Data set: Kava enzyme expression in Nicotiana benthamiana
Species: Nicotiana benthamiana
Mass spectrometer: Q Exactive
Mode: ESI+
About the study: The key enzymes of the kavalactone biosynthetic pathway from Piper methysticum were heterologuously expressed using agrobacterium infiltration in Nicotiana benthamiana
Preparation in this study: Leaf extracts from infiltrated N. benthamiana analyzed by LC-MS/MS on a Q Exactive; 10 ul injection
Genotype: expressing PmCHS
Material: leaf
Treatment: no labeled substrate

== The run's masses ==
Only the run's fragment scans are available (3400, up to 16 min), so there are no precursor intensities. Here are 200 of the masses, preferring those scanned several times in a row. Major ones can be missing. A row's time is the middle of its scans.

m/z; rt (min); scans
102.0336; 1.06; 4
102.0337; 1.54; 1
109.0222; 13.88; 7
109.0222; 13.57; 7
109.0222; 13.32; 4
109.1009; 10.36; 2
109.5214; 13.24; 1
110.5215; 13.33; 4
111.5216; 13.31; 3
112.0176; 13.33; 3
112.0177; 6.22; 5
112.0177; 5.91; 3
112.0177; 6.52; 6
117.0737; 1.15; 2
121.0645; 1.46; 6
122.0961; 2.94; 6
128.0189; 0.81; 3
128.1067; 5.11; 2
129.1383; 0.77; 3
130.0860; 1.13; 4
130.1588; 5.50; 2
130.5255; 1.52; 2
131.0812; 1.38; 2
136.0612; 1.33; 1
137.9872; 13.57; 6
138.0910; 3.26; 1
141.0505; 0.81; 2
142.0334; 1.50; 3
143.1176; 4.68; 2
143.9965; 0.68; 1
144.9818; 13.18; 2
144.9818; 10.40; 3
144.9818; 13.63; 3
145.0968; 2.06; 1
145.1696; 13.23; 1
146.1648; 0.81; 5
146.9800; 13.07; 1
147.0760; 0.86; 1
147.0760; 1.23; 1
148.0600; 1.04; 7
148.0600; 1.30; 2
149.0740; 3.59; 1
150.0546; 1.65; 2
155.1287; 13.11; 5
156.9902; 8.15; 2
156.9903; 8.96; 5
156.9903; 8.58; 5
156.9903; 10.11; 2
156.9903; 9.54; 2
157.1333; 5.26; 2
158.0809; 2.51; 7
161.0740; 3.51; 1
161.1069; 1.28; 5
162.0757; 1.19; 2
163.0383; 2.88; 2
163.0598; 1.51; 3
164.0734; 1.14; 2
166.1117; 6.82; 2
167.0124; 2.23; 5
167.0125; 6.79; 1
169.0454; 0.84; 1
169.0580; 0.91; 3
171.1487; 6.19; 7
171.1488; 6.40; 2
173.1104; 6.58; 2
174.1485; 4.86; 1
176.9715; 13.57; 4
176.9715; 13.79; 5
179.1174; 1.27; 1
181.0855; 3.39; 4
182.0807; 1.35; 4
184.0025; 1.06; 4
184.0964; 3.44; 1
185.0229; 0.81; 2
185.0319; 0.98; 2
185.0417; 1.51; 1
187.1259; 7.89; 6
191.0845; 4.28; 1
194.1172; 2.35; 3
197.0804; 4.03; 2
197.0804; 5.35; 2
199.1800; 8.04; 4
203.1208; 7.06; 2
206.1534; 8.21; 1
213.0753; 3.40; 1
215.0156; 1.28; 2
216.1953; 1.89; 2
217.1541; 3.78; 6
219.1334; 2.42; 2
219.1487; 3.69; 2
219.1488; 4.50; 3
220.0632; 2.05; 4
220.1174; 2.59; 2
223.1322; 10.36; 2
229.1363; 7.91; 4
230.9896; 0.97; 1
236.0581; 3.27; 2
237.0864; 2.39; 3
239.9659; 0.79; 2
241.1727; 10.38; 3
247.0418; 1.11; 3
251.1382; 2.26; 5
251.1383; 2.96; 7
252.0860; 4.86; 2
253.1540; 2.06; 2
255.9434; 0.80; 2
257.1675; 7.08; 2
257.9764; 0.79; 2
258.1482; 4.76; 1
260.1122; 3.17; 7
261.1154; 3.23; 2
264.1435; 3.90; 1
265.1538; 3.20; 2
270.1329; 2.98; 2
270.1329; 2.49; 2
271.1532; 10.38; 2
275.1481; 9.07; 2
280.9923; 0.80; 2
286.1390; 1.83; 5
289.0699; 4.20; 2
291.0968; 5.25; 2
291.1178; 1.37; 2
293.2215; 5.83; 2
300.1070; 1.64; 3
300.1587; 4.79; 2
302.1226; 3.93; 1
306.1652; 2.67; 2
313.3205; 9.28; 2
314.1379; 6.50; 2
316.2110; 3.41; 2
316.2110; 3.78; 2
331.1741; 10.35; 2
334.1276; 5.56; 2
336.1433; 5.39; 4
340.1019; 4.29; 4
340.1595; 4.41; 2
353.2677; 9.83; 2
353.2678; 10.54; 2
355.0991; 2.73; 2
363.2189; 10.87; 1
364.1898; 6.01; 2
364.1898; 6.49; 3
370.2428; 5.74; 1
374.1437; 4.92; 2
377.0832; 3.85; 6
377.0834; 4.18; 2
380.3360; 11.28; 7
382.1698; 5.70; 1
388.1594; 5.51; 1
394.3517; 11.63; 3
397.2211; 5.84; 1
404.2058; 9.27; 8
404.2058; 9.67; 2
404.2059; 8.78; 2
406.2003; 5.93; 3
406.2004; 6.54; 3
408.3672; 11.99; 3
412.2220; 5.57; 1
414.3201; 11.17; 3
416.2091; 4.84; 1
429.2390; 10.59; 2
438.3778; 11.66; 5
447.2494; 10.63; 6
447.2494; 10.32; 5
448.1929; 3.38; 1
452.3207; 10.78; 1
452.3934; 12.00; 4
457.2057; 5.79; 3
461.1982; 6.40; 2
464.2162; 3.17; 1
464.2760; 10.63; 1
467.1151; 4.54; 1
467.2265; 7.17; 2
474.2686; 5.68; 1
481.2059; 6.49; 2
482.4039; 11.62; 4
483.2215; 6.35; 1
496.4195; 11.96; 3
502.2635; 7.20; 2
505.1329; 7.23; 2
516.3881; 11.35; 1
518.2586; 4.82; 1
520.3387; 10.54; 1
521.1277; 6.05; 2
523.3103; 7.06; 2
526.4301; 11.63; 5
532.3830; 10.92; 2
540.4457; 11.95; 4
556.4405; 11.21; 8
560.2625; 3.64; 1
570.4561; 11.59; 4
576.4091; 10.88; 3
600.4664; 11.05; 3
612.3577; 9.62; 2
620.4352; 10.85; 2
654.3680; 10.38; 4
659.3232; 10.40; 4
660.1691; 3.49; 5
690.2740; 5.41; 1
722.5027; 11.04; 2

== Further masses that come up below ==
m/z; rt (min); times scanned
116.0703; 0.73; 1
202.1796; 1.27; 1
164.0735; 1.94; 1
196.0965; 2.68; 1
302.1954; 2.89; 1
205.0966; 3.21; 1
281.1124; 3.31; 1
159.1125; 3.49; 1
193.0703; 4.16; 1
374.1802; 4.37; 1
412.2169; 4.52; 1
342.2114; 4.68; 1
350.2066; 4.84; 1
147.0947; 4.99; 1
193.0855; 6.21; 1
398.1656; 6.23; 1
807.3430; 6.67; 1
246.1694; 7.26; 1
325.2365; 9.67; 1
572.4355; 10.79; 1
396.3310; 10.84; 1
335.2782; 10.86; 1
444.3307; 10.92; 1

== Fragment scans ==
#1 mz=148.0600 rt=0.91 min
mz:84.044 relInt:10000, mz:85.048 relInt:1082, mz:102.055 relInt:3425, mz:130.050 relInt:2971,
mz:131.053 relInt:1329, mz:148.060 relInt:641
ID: Putatively glutamic acid (C5H9NO4, [M+H]+): NC(CCC(=O)O)C(=O)O. Compound class: Carboxylic acids and derivatives.
Fragment ions:
84.044 C4H6NO+
102.055 C4H8NO2+
130.050 C5H8NO3+
148.060 C5H10NO4+ precursor

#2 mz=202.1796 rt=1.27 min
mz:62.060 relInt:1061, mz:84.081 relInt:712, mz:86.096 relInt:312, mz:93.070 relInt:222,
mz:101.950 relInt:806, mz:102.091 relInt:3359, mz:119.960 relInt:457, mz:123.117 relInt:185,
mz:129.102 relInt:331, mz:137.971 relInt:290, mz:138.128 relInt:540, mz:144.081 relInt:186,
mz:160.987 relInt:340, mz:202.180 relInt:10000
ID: [M+H]+ of C11H23NO2; a weak lead is 4-Hydroxy-1-(2-hydroxyethyl)-2,2,6,6-tetramethylpiperidine, CC1(C)CC(O)CC(C)(C)N1CCO or something close to it.
Ranked candidates for C11H23NO2 [M+H]+:
4-Hydroxy-1-(2-hydroxyethyl)-2,2,6,6-tetramethylpiperidine, CC1(C)CC(O)CC(C)(C)N1CCO, p=47%
1-(2-hydroxyethyl)-2,2,5,5-tetramethylpiperidin-4-ol, CC1(C)CN(CCO)C(C)(C)CC1O, p=12%
1-hydroxy-2,2,6-trimethyl-6-propylpiperidin-4-ol, CCCC1(C)CC(O)CC(C)(C)N1O, p=7%
1-(2-hydroxyethyl)-2,2,5,6-tetramethylpiperidin-4-ol, CC1C(O)CC(C)(C)N(CCO)C1C, p=4%
not listed, p=30%
Fragment ions:
62.060 C2H8NO+
84.081 C5H10N+
86.096 C5H12N+
93.070 C7H9+
102.091 C5H12NO+
123.117 C9H15+
138.128 C9H16N+
202.180 C11H24NO2+ precursor

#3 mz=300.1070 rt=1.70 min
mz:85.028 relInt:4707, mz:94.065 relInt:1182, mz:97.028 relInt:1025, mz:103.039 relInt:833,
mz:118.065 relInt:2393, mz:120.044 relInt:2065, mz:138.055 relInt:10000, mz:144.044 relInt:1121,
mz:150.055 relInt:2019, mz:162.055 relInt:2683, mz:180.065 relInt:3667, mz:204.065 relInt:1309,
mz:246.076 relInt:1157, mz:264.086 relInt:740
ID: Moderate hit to N-(4-carboxyphenyl)hexopyranosylamine, C1(Nc2ccc(C(=O)O)cc2)OC(CO)C(O)C(O)C1O; C13H17NO7 as [M+H]+. The formula is firmer than the structure.
Fragment ions:
85.028 C4H5O2+
118.065 C8H8N+
120.044 C7H6NO+
138.055 C7H8NO2+
144.044 C9H6NO+
150.055 C8H8NO2+
162.055 C9H8NO2+
180.065 C9H10NO3+
204.065 C11H10NO3+
246.076 C13H12NO4+

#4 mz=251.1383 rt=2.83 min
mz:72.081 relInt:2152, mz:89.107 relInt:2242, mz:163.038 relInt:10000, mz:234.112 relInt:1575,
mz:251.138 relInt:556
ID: Level 3: C13H18N2O3 | [M+H]+ | Caffeoyl putrescin or isomer | NCCCCNC(=O)C=Cc1ccc(O)c(O)c1.
Fragment ions:
72.081 C4H10N+
89.107 C4H13N2+
163.038 C9H7O3+
234.112 C13H16NO3+
251.138 C13H19N2O3+ precursor

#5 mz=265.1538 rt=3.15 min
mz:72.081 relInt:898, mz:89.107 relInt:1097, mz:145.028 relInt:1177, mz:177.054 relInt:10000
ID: Neutral formula C14H20N2O3 ([M+H]+); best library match Feruloylputrescine, SMILES c1(OC)cc(C=CC(=O)NCCCCN)ccc1O. (Cinnamic acids and derivatives).
Fragment ions:
72.081 C4H10N+ from *CCCCN
89.107 C4H13N2+ from *NCCCCN
145.028 C9H5O2+
177.054 C10H9O3+ feruloyl acylium

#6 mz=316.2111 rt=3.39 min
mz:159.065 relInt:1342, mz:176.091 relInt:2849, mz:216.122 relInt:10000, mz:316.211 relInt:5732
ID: [M+H]+ of C16H29NO5; best candidate, uncertain: COC(=O)CCC(=O)OCCN1C(C)(C)CC(O)CC1(C)C.
Ranked candidates for C16H29NO5 [M+H]+:
COC(=O)CCC(=O)OCCN1C(C)(C)CC(O)CC1(C)C, p=66%
C=C(CC(=O)OC)OOCCN1C(C)(C)CC(O)CC1(C)C, p=6%
COC(=O)CCC(=O)OCCN1C(C)(C)CCC(O)C1(C)C, p=3%
not listed, p=25%
Fragment ions:
159.065 C7H11O4+
176.091 C7H14NO4+
216.122 C10H18NO4+
316.211 C16H30NO5+ precursor

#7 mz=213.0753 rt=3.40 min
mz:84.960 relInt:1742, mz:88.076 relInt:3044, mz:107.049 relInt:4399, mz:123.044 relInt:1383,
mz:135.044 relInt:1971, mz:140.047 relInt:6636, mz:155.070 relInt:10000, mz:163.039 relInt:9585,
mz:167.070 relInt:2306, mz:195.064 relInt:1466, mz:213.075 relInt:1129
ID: [M+H]+ of C10H12O5; a weak lead is Danielone, COc1cc(C(=O)CO)cc(OC)c1O or something close to it. Class: Organooxygen compounds.
Ranked candidates for C10H12O5 [M+H]+:
Danielone, COc1cc(C(=O)CO)cc(OC)c1O, p=44%
not listed, p=56%
Fragment ions:
107.049 C7H7O+
123.044 C7H7O2+
135.044 C8H7O2+
140.047 C7H8O3+•
155.070 C8H11O3+
163.039 C9H7O3+
167.070 C9H11O3+
195.064 C10H11O4+
213.075 C10H13O5+ precursor

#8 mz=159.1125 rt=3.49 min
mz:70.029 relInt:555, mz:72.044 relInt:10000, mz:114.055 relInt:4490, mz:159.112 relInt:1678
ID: [M+H]+ of C7H14N2O2; best candidate, uncertain: N,N-dimethylmorpholine-4-carboxamide, CN(C)C(=O)N1CCOCC1. Class: Oxazinanes.
Ranked candidates for C7H14N2O2 [M+H]+:
N,N-dimethylmorpholine-4-carboxamide, CN(C)C(=O)N1CCOCC1, p=63%
not listed, p=37%
Fragment ions:
70.029 C3H4NO+
72.044 C3H6NO+
114.055 C5H8NO2+
159.112 C7H15N2O2+ precursor

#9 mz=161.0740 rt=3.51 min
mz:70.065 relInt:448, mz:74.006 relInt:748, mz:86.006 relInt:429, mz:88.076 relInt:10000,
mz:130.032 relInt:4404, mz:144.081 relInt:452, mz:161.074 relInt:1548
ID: [M+H]+ of C6H12N2OS, probably N-methylmorpholine-4-carbothioamide, CNC(=S)N1CCOCC1.
Ranked candidates for C6H12N2OS [M+H]+:
N-methylmorpholine-4-carbothioamide, CNC(=S)N1CCOCC1, p=72%
not listed, p=28%
Fragment ions:
70.065 C4H8N+
74.006 C2H4NS+
86.006 C3H4NS+
88.076 C4H10NO+ from *N1CCOCC1
130.032 C5H8NOS+
161.074 C6H13N2OS+ precursor

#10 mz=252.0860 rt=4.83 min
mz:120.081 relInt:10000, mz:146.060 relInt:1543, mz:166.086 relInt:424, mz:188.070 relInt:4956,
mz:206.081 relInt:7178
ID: [M+H]+ of C12H13NO5, probably n-carboxyacetyl-d-phenylalanine, O=C(O)CC(=O)NC(Cc1ccccc1)C(=O)O. Class: Carboxylic acids and derivatives.
Ranked candidates for C12H13NO5 [M+H]+:
n-carboxyacetyl-d-phenylalanine, O=C(O)CC(=O)NC(Cc1ccccc1)C(=O)O, p=75%
not listed, p=25%
Fragment ions:
120.081 C8H10N+ phenylalanine immonium
146.060 C9H8NO+
166.086 C9H12NO2+ from *NC(Cc1ccccc1)C(=O)O
188.070 C11H10NO2+
206.081 C11H12NO3+

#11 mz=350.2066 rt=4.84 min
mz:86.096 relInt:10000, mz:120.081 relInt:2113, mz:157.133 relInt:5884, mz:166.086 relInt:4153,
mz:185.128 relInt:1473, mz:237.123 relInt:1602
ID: [M+H]+ of C18H27N3O4; probably Ile-Ala-Phe, CCC(C)C(N)C(=O)NC(C)C(=O)NC(Cc1ccccc1)C(=O)O or a near isomer. Class: Polypeptides.
Fragment ions:
86.096 C5H12N+
120.081 C8H10N+
157.133 C8H17N2O+
166.086 C9H12NO2+
185.128 C9H17N2O2+
237.123 C12H17N2O3+

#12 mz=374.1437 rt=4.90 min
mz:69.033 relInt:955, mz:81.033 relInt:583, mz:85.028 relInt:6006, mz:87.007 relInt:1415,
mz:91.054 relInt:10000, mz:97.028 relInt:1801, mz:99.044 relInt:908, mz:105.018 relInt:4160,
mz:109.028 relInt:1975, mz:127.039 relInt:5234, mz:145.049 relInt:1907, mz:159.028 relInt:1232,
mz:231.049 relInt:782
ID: [M+NH4]+ of C16H20O9; a weak lead is O=C(O)CC(=O)OCC1OC(OCc2ccccc2)C(O)C(O)C1O or something close to it. Class: Organooxygen compounds.
Fragment ions:
69.033 C4H5O+
81.033 C5H5O+
85.028 C4H5O2+
87.007 C3H3O3+
91.054 C7H7+
97.028 C5H5O2+
99.044 C5H7O2+
105.018 C3H5O4+
109.028 C6H5O2+
127.039 C6H7O3+
145.049 C6H9O4+
159.028 C6H7O5+
231.049 C9H11O7+

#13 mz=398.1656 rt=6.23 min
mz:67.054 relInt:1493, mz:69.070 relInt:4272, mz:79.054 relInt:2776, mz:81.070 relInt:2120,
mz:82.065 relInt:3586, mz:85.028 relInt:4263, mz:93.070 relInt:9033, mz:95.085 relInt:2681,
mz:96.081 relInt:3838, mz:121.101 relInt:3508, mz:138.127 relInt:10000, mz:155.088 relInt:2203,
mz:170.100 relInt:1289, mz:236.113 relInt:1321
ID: [M+H]+ of C16H31NO6S2; a weak lead is 8-methylthiooctylglucosinolate, CSCCCCCCCCC(=NO)SC1OC(CO)C(O)C(O)C1O or something close to it. Class: Organooxygen compounds.
Ranked candidates for C16H31NO6S2 [M+H]+:
8-methylthiooctylglucosinolate, CSCCCCCCCCC(=NO)SC1OC(CO)C(O)C(O)C1O, p=32%
not listed, p=68%
Fragment ions:
67.054 C5H7+
69.070 C5H9+
79.054 C6H7+
81.070 C6H9+
82.065 C5H8N+
85.028 C4H5O2+
93.070 C7H9+
95.085 C7H11+
96.081 C6H10N+
121.101 C9H13+
138.127 C9H16N+
155.088 C9H15S+
170.100 C9H16NS+
236.113 C10H22NOS2+

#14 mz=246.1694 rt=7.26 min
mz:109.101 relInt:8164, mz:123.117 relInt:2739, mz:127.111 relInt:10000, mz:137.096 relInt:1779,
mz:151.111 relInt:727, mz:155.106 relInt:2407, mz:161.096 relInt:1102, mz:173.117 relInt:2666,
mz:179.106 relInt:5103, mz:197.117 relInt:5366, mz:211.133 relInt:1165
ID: Tentatively the lipid FA 11:2;O2 methyl ester (C12H20O4, [M+NH4]+).
Fragment ions:
109.101 C8H13+
123.117 C9H15+
127.111 C8H15O+
137.096 C9H13O+
151.111 C10H15O+
155.106 C9H15O2+
161.096 C11H13O+
173.117 C9H17O3+
179.106 C11H15O2+
197.117 C11H17O3+
211.133 C12H19O3+

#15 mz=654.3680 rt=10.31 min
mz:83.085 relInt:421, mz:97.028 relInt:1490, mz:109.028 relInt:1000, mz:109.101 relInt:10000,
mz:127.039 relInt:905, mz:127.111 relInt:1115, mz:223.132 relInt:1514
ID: [M+NH4]+ of C30H52O14; a weak lead is CCC(C)CCCC(=O)OC1C(OC2(CO)OC(COC(C)=O)C(O)C2O)OC(CO)C(O)C1OC(=O)CCCC(C)CC or something close to it. Class: Saccharolipids.
Ranked candidates for C30H52O14 [M+NH4]+:
CCC(C)CCCC(=O)OC1C(OC2(CO)OC(COC(C)=O)C(O)C2O)OC(CO)C(O)C1OC(=O)CCCC(C)CC, p=13%
not listed, p=87%
Fragment ions:
83.085 C6H11+
97.028 C5H5O2+
109.028 C6H5O2+
109.101 C8H13+
127.039 C6H7O3+
127.111 C8H15O+
223.132 C13H19O3+

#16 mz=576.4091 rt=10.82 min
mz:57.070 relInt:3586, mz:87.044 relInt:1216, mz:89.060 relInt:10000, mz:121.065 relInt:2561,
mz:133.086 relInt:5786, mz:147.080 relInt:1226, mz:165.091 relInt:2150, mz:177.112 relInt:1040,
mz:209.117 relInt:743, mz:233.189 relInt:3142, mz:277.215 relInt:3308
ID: [M+NH4]+ of C30H54O9; best candidate, uncertain: Anapoe-X-114, CC(C)(C)CC(C)(C)c1ccc(OCCOCCOCCOCCOCCOCCOCCOCCO)cc1.
Ranked candidates for C30H54O9 [M+NH4]+:
Anapoe-X-114, CC(C)(C)CC(C)(C)c1ccc(OCCOCCOCCOCCOCCOCCOCCOCCO)cc1, p=53%
CCCCCCCCc1ccc(OCCOCCOCCOCCOCCOCCOCCOCCO)cc1, p=11%
not listed, p=36%
Fragment ions:
57.070 C4H9+
87.044 C4H7O2+
89.060 C4H9O2+
121.065 C8H9O+
133.086 C6H13O3+
147.080 C10H11O+
165.091 C10H13O2+
177.112 C8H17O4+
209.117 C12H17O3+
233.189 C16H25O+
277.215 C18H29O2+

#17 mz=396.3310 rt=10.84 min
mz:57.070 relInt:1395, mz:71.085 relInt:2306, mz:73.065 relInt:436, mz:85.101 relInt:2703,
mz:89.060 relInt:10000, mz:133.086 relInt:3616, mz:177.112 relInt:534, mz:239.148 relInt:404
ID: [M+NH4]+ of C20H42O6; a weak lead is 2-[2-[2-[2-(2-decoxyethoxy)ethoxy]ethoxy]ethoxy]ethanol, CCCCCCCCCCOCCOCCOCCOCCOCCO or something close to it.
Fragment ions:
57.070 C4H9+
71.085 C5H11+
73.065 C4H9O+
85.101 C6H13+
89.060 C4H9O2+
133.086 C6H13O3+
177.112 C8H17O4+
239.148 C10H23O6+

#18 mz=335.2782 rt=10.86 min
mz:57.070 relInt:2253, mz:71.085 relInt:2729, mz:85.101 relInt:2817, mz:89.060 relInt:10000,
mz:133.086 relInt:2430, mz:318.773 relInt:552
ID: [M+H]+ of C18H38O5; a weak lead is 2-[2-[2-(2-decoxyethoxy)ethoxy]ethoxy]ethanol, CCCCCCCCCCOCCOCCOCCOCCO or something close to it. Class: Organooxygen compounds.
Fragment ions:
57.070 C4H9+
71.085 C5H11+
85.101 C6H13+

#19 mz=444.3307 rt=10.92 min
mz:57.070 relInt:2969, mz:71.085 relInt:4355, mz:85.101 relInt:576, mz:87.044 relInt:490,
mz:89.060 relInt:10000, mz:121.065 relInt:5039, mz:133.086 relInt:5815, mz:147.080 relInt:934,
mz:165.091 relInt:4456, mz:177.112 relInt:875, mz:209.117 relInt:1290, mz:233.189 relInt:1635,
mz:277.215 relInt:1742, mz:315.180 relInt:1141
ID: [M+NH4]+ of C24H42O6, probably CC(C)(C)CC(C)(C)c1ccc(OCCOCCOCCOCCOCCO)cc1. Class: Benzene and substituted derivatives.
Ranked candidates for C24H42O6 [M+NH4]+:
CC(C)(C)CC(C)(C)c1ccc(OCCOCCOCCOCCOCCO)cc1, p=75%
not listed, p=25%
Fragment ions:
57.070 C4H9+ from *C(C)(C)C
71.085 C5H11+ from *CC(C)(C)C
85.101 C6H13+
87.044 C4H7O2+
121.065 C8H9O+
147.080 C10H11O+
165.091 C10H13O2+
209.117 C12H17O3+
233.189 C16H25O+ from *CCOc1ccc(C(C)(C)CC(C)(C)C)cc1
315.180 C16H27O6+ from *c1ccc(OCCOCCOCCOCCOCCO)cc1

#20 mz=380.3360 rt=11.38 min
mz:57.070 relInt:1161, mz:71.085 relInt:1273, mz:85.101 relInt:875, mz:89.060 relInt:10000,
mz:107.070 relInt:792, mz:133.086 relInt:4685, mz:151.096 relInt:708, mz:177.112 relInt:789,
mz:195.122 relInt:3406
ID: [M+NH4]+ of C20H42O5; probably 3,6,9,12-Tetraoxatetracosan-1-ol, CCCCCCCCCCCCOCCOCCOCCOCCO or a near isomer. Class: Organooxygen compounds.
Fragment ions:
57.070 C4H9+
71.085 C5H11+
85.101 C6H13+
107.070 C4H11O3+
151.096 C6H15O4+
195.122 C8H19O5+

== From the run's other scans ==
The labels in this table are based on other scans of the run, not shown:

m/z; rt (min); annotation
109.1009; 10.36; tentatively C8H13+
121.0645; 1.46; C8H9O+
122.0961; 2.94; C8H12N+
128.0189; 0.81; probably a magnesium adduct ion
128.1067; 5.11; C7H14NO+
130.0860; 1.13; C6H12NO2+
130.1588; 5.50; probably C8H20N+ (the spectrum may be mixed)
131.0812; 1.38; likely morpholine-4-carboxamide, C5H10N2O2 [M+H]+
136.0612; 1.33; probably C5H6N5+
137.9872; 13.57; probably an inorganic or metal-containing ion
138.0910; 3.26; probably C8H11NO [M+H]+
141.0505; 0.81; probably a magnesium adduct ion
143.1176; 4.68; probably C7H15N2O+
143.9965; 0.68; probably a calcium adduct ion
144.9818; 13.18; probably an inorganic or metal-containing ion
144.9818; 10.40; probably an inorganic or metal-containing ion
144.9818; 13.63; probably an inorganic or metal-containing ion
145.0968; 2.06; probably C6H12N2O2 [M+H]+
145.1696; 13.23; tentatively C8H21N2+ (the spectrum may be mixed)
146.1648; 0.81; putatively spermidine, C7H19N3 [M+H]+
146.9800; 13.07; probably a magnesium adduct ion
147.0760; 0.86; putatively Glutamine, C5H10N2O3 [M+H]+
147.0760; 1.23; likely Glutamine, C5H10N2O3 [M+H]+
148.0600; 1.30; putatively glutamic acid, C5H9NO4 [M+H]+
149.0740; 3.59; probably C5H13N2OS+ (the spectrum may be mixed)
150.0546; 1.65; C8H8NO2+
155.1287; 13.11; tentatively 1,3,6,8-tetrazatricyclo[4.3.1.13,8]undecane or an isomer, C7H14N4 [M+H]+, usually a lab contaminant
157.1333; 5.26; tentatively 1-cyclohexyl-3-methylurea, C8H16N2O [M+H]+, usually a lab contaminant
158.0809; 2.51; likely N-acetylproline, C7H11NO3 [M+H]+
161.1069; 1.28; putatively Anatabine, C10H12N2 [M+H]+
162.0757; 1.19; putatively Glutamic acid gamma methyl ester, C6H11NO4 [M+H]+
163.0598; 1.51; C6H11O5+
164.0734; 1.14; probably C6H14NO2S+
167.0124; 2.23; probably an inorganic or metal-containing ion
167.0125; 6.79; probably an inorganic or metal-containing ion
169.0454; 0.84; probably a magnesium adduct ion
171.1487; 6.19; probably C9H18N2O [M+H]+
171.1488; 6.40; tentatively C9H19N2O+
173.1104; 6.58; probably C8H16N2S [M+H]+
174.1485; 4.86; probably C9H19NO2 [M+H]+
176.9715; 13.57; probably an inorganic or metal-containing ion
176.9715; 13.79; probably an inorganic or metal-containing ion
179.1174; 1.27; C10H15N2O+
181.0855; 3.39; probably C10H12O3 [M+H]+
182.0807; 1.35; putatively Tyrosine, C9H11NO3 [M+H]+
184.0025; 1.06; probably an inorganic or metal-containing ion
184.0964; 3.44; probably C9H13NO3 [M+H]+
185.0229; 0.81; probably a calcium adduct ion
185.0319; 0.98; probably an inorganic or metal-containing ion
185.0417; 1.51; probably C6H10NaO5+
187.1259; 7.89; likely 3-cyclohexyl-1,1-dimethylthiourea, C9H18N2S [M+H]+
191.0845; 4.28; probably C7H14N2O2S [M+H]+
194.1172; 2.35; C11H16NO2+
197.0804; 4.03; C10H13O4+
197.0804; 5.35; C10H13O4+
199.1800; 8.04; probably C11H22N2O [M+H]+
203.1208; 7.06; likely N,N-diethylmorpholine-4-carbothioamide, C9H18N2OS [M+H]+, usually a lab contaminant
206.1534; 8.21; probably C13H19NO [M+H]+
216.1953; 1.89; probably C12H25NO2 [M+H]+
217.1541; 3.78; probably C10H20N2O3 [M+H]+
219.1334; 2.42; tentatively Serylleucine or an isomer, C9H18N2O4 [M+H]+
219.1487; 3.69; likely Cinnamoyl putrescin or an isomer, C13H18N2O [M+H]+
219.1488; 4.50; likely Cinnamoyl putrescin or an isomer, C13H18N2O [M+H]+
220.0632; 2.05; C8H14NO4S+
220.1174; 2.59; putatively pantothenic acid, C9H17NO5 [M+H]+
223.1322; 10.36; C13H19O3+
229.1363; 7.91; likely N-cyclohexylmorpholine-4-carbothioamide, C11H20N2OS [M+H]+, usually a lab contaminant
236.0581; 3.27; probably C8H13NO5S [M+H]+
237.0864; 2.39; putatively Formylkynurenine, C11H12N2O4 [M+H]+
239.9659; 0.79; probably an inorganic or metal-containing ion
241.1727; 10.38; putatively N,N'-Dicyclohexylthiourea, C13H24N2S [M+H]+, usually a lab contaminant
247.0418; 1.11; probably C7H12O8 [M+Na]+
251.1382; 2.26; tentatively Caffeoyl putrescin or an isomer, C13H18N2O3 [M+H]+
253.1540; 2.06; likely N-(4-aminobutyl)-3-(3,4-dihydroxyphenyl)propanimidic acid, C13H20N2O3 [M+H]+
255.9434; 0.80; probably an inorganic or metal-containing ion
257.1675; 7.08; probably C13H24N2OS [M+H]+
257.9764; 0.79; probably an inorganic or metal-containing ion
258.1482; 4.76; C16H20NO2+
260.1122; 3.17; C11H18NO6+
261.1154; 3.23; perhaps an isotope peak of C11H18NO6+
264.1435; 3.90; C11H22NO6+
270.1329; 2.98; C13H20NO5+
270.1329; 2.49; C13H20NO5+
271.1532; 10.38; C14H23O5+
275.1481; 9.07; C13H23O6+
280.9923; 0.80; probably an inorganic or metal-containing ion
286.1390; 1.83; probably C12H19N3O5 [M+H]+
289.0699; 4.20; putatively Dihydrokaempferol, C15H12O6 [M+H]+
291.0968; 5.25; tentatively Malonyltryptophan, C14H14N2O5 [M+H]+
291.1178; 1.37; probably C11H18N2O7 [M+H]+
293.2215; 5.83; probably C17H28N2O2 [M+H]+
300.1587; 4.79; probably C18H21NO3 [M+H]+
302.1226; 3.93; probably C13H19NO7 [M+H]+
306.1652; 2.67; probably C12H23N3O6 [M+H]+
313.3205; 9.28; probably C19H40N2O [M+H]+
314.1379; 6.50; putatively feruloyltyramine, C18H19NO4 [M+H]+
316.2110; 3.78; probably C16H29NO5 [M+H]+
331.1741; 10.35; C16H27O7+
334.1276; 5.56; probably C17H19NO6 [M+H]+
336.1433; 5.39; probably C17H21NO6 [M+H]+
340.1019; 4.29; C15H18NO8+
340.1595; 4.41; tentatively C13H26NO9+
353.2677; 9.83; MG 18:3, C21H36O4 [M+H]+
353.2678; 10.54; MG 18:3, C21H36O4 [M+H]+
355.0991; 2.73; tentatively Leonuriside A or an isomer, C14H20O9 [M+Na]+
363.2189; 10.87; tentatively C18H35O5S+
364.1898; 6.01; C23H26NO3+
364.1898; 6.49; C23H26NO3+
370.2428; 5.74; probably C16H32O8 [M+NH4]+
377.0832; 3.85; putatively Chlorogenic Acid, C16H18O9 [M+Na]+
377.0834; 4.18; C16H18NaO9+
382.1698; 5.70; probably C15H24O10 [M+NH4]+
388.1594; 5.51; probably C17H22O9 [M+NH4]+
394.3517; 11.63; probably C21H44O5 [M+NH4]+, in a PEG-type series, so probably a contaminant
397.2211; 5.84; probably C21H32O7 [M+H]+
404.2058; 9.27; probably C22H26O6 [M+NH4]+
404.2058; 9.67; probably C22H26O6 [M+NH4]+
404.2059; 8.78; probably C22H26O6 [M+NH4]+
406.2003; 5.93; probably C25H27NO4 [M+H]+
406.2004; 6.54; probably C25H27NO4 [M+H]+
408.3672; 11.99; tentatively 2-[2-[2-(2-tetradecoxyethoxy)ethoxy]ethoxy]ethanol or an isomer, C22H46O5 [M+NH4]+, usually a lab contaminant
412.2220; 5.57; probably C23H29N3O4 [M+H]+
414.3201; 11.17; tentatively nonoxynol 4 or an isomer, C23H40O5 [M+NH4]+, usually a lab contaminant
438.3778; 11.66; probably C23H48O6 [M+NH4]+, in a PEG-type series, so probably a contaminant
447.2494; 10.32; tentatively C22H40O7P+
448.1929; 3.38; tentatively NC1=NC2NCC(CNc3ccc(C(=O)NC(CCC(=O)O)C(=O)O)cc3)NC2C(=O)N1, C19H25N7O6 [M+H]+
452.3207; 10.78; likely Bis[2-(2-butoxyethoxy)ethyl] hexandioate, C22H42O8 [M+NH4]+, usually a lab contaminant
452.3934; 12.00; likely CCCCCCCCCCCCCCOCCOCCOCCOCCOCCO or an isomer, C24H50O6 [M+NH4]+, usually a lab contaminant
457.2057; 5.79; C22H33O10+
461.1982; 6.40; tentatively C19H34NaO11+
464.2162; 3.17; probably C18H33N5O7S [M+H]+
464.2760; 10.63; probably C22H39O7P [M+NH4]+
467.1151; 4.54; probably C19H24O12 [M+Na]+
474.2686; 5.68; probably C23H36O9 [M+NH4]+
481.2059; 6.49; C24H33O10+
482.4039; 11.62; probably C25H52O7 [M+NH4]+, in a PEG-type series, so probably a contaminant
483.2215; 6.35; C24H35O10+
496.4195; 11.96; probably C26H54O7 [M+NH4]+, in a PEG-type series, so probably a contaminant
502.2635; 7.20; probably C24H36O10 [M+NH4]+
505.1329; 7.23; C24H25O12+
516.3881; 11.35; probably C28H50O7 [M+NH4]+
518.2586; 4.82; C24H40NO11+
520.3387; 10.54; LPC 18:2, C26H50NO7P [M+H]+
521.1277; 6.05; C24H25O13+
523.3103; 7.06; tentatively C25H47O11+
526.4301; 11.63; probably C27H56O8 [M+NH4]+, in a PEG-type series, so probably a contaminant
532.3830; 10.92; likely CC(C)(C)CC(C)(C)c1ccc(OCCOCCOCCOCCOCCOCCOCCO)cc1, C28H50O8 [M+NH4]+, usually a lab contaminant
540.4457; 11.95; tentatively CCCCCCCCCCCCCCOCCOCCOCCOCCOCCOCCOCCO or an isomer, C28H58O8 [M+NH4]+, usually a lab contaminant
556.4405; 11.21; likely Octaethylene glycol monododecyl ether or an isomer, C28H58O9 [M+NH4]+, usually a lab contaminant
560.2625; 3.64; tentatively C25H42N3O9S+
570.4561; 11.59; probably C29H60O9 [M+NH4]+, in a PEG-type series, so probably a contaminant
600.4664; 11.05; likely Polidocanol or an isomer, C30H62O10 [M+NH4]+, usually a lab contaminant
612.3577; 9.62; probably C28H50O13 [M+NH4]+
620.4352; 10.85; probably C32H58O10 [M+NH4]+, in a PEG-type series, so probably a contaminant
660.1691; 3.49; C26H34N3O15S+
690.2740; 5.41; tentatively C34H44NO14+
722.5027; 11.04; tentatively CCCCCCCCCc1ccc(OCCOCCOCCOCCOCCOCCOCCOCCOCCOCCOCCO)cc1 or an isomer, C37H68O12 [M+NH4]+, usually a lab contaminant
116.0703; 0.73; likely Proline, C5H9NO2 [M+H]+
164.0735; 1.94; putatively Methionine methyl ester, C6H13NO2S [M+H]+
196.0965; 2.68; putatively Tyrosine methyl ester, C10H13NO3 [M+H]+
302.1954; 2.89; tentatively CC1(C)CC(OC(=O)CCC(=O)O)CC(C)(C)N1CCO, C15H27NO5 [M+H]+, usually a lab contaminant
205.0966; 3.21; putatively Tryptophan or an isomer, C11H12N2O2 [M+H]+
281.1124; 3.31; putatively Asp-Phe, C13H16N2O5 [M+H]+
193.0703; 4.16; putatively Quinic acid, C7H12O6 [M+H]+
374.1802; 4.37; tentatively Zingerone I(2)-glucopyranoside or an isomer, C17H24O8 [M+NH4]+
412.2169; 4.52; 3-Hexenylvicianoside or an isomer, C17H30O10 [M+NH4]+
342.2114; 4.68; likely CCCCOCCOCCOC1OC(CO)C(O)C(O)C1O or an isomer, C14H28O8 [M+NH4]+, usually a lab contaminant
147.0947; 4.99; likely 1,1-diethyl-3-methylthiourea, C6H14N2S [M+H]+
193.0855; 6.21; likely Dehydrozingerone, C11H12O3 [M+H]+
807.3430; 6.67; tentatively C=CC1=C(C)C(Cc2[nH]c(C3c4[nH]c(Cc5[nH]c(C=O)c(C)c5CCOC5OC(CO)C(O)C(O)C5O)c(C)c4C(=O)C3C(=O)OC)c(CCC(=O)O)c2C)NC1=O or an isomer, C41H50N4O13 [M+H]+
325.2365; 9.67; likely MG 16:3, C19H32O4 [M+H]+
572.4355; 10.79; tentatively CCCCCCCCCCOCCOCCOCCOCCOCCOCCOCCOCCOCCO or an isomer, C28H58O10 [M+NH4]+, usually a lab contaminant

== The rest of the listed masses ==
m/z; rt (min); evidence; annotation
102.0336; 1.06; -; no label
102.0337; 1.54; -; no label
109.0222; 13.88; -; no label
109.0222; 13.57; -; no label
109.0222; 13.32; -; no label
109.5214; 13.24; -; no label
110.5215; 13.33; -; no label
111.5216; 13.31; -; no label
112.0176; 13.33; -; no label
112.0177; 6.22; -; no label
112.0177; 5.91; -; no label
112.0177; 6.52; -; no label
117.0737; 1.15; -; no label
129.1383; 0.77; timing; probably [M+H-NH3]+ of the molecule that gives 146.1648 (putatively spermidine)
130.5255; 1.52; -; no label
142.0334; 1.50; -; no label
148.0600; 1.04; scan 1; putatively glutamic acid, C5H9NO4 [M+H]+
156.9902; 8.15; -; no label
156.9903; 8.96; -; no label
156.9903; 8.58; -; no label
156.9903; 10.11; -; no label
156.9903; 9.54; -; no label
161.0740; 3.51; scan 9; likely N-methylmorpholine-4-carbothioamide, C6H12N2OS [M+H]+
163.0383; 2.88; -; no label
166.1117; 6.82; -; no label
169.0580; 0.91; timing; probably [M+Na]+ of the molecule that gives 147.0760 (putatively Glutamine)
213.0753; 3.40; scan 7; tentatively Danielone or an isomer, C10H12O5 [M+H]+
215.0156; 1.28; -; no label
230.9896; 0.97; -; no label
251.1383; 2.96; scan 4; tentatively Caffeoyl putrescin or an isomer, C13H18N2O3 [M+H]+
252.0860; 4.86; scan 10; likely n-carboxyacetyl-d-phenylalanine, C12H13NO5 [M+H]+
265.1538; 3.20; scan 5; putatively Feruloylputrescine, C14H20N2O3 [M+H]+
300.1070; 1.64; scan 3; tentatively N-(4-carboxyphenyl)hexopyranosylamine or an isomer, C13H17NO7 [M+H]+
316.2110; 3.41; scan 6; tentatively COC(=O)CCC(=O)OCCN1C(C)(C)CC(O)CC1(C)C, C16H29NO5 [M+H]+, usually a lab contaminant
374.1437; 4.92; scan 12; tentatively O=C(O)CC(=O)OCC1OC(OCc2ccccc2)C(O)C(O)C1O or an isomer, C16H20O9 [M+NH4]+
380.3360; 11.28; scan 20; likely 3,6,9,12-Tetraoxatetracosan-1-ol or an isomer, C20H42O5 [M+NH4]+, usually a lab contaminant
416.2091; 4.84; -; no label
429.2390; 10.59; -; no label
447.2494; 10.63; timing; probably [M+H]+ of the molecule that gives 464.2760 (C22H39O7P)
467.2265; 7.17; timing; probably [M+H-H2O]+ of the molecule that gives 502.2635 (C24H36O10)
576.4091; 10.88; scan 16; tentatively Anapoe-X-114, C30H54O9 [M+NH4]+, usually a lab contaminant
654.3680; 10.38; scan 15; tentatively CCC(C)CCCC(=O)OC1C(OC2(CO)OC(COC(C)=O)C(O)C2O)OC(CO)C(O)C1OC(=O)CCCC(C)CC or an isomer, C30H52O14 [M+NH4]+
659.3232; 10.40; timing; probably [M+Na]+ of the molecule that gives 654.3680 (C30H52O14)
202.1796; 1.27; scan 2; tentatively 4-Hydroxy-1-(2-hydroxyethyl)-2,2,6,6-tetramethylpiperidine or an isomer, C11H23NO2 [M+H]+, usually a lab contaminant
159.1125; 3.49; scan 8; tentatively N,N-dimethylmorpholine-4-carboxamide, C7H14N2O2 [M+H]+
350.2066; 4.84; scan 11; likely Ile-Ala-Phe or an isomer, C18H27N3O4 [M+H]+
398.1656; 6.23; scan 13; tentatively 8-methylthiooctylglucosinolate or an isomer, C16H31NO6S2 [M+H]+
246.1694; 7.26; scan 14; tentatively FA 11:2;O2 methyl ester, C12H20O4 [M+NH4]+
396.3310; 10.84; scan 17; tentatively 2-[2-[2-[2-(2-decoxyethoxy)ethoxy]ethoxy]ethoxy]ethanol or an isomer, C20H42O6 [M+NH4]+, usually a lab contaminant
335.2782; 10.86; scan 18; tentatively 2-[2-[2-(2-decoxyethoxy)ethoxy]ethoxy]ethanol or an isomer, C18H38O5 [M+H]+, usually a lab contaminant
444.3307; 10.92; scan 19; likely CC(C)(C)CC(C)(C)c1ccc(OCCOCCOCCOCCOCCO)cc1, C24H42O6 [M+NH4]+, usually a lab contaminant

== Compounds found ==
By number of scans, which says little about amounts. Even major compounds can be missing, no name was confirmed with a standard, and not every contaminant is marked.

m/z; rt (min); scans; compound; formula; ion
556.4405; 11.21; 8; likely Octaethylene glycol monododecyl ether or an isomer, usually a lab contaminant; C28H58O9; [M+NH4]+
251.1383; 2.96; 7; tentatively Caffeoyl putrescin or an isomer; C13H18N2O3; [M+H]+
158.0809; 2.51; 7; likely N-acetylproline; C7H11NO3; [M+H]+
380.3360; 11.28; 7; likely 3,6,9,12-Tetraoxatetracosan-1-ol or an isomer, usually a lab contaminant; C20H42O5; [M+NH4]+
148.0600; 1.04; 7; putatively glutamic acid; C5H9NO4; [M+H]+
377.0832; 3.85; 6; putatively Chlorogenic Acid; C16H18O9; [M+Na]+
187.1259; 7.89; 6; likely 3-cyclohexyl-1,1-dimethylthiourea; C9H18N2S; [M+H]+
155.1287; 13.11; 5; tentatively 1,3,6,8-tetrazatricyclo[4.3.1.13,8]undecane or an isomer, usually a lab contaminant; C7H14N4; [M+H]+
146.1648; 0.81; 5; putatively spermidine; C7H19N3; [M+H]+
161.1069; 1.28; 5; putatively Anatabine; C10H12N2; [M+H]+
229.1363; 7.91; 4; likely N-cyclohexylmorpholine-4-carbothioamide, usually a lab contaminant; C11H20N2OS; [M+H]+
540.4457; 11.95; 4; tentatively CCCCCCCCCCCCCCOCCOCCOCCOCCOCCOCCOCCO or an isomer, usually a lab contaminant; C28H58O8; [M+NH4]+
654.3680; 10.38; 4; tentatively CCC(C)CCCC(=O)OC1C(OC2(CO)OC(COC(C)=O)C(O)C2O)OC(CO)C(O)C1OC(=O)CCCC(C)CC or an isomer; C30H52O14; [M+NH4]+
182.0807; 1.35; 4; putatively Tyrosine; C9H11NO3; [M+H]+
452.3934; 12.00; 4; likely CCCCCCCCCCCCCCOCCOCCOCCOCCOCCO or an isomer, usually a lab contaminant; C24H50O6; [M+NH4]+
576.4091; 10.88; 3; tentatively Anapoe-X-114, usually a lab contaminant; C30H54O9; [M+NH4]+
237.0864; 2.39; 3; putatively Formylkynurenine; C11H12N2O4; [M+H]+
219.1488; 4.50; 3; likely Cinnamoyl putrescin or an isomer; C13H18N2O; [M+H]+
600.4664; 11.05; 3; likely Polidocanol or an isomer, usually a lab contaminant; C30H62O10; [M+NH4]+
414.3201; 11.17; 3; tentatively nonoxynol 4 or an isomer, usually a lab contaminant; C23H40O5; [M+NH4]+
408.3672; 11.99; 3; tentatively 2-[2-[2-(2-tetradecoxyethoxy)ethoxy]ethoxy]ethanol or an isomer, usually a lab contaminant; C22H46O5; [M+NH4]+
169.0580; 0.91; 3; putatively Glutamine; C5H10N2O3; probably [M+Na]+
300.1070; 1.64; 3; tentatively N-(4-carboxyphenyl)hexopyranosylamine or an isomer; C13H17NO7; [M+H]+
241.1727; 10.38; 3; putatively N,N'-Dicyclohexylthiourea, usually a lab contaminant; C13H24N2S; [M+H]+
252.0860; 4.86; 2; likely n-carboxyacetyl-d-phenylalanine; C12H13NO5; [M+H]+
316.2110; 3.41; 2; tentatively COC(=O)CCC(=O)OCCN1C(C)(C)CC(O)CC1(C)C, usually a lab contaminant; C16H29NO5; [M+H]+
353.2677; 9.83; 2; MG 18:3; C21H36O4; [M+H]+
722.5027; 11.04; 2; tentatively CCCCCCCCCc1ccc(OCCOCCOCCOCCOCCOCCOCCOCCOCCOCCOCCO)cc1 or an isomer, usually a lab contaminant; C37H68O12; [M+NH4]+
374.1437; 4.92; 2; tentatively O=C(O)CC(=O)OCC1OC(OCc2ccccc2)C(O)C(O)C1O or an isomer; C16H20O9; [M+NH4]+
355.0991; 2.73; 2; tentatively Leonuriside A or an isomer; C14H20O9; [M+Na]+
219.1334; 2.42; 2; tentatively Serylleucine or an isomer; C9H18N2O4; [M+H]+
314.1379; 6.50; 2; putatively feruloyltyramine; C18H19NO4; [M+H]+
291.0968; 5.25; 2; tentatively Malonyltryptophan; C14H14N2O5; [M+H]+
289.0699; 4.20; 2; putatively Dihydrokaempferol; C15H12O6; [M+H]+
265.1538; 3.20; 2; putatively Feruloylputrescine; C14H20N2O3; [M+H]+
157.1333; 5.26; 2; tentatively 1-cyclohexyl-3-methylurea, usually a lab contaminant; C8H16N2O; [M+H]+
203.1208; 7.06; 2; likely N,N-diethylmorpholine-4-carbothioamide, usually a lab contaminant; C9H18N2OS; [M+H]+
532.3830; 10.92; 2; likely CC(C)(C)CC(C)(C)c1ccc(OCCOCCOCCOCCOCCOCCOCCO)cc1, usually a lab contaminant; C28H50O8; [M+NH4]+
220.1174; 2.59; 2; putatively pantothenic acid; C9H17NO5; [M+H]+
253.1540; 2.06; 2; likely N-(4-aminobutyl)-3-(3,4-dihydroxyphenyl)propanimidic acid; C13H20N2O3; [M+H]+
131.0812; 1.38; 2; likely morpholine-4-carboxamide; C5H10N2O2; [M+H]+
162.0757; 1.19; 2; putatively Glutamic acid gamma methyl ester; C6H11NO4; [M+H]+
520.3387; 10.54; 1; LPC 18:2; C26H50NO7P; [M+H]+
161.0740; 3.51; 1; likely N-methylmorpholine-4-carbothioamide; C6H12N2OS; [M+H]+
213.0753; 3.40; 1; tentatively Danielone or an isomer; C10H12O5; [M+H]+
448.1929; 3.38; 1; tentatively NC1=NC2NCC(CNc3ccc(C(=O)NC(CCC(=O)O)C(=O)O)cc3)NC2C(=O)N1; C19H25N7O6; [M+H]+
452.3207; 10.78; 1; likely Bis[2-(2-butoxyethoxy)ethyl] hexandioate, usually a lab contaminant; C22H42O8; [M+NH4]+
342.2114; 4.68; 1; likely CCCCOCCOCCOC1OC(CO)C(O)C(O)C1O or an isomer, usually a lab contaminant; C14H28O8; [M+NH4]+
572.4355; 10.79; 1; tentatively CCCCCCCCCCOCCOCCOCCOCCOCCOCCOCCOCCOCCO or an isomer, usually a lab contaminant; C28H58O10; [M+NH4]+
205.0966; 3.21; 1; putatively Tryptophan or an isomer; C11H12N2O2; [M+H]+
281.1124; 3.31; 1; putatively Asp-Phe; C13H16N2O5; [M+H]+
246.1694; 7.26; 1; tentatively FA 11:2;O2 methyl ester; C12H20O4; [M+NH4]+
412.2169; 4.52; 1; 3-Hexenylvicianoside or an isomer; C17H30O10; [M+NH4]+
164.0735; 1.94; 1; putatively Methionine methyl ester; C6H13NO2S; [M+H]+
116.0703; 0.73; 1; likely Proline; C5H9NO2; [M+H]+
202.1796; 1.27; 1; tentatively 4-Hydroxy-1-(2-hydroxyethyl)-2,2,6,6-tetramethylpiperidine or an isomer, usually a lab contaminant; C11H23NO2; [M+H]+
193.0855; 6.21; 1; likely Dehydrozingerone; C11H12O3; [M+H]+
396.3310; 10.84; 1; tentatively 2-[2-[2-[2-(2-decoxyethoxy)ethoxy]ethoxy]ethoxy]ethanol or an isomer, usually a lab contaminant; C20H42O6; [M+NH4]+
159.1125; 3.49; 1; tentatively N,N-dimethylmorpholine-4-carboxamide; C7H14N2O2; [M+H]+
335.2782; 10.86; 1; tentatively 2-[2-[2-(2-decoxyethoxy)ethoxy]ethoxy]ethanol or an isomer, usually a lab contaminant; C18H38O5; [M+H]+
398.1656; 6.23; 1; tentatively 8-methylthiooctylglucosinolate or an isomer; C16H31NO6S2; [M+H]+
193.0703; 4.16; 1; putatively Quinic acid; C7H12O6; [M+H]+
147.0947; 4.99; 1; likely 1,1-diethyl-3-methylthiourea; C6H14N2S; [M+H]+
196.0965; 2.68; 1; putatively Tyrosine methyl ester; C10H13NO3; [M+H]+
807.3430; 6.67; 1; tentatively C=CC1=C(C)C(Cc2[nH]c(C3c4[nH]c(Cc5[nH]c(C=O)c(C)c5CCOC5OC(CO)C(O)C(O)C5O)c(C)c4C(=O)C3C(=O)OC)c(CCC(=O)O)c2C)NC1=O or an isomer; C41H50N4O13; [M+H]+
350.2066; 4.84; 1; likely Ile-Ala-Phe or an isomer; C18H27N3O4; [M+H]+
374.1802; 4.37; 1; tentatively Zingerone I(2)-glucopyranoside or an isomer; C17H24O8; [M+NH4]+
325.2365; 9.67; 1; likely MG 16:3; C19H32O4; [M+H]+
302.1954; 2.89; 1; tentatively CC1(C)CC(OC(=O)CCC(=O)O)CC(C)(C)N1CCO, usually a lab contaminant; C15H27NO5; [M+H]+
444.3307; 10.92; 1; likely CC(C)(C)CC(C)(C)c1ccc(OCCOCCOCCOCCOCCO)cc1, usually a lab contaminant; C24H42O6; [M+NH4]+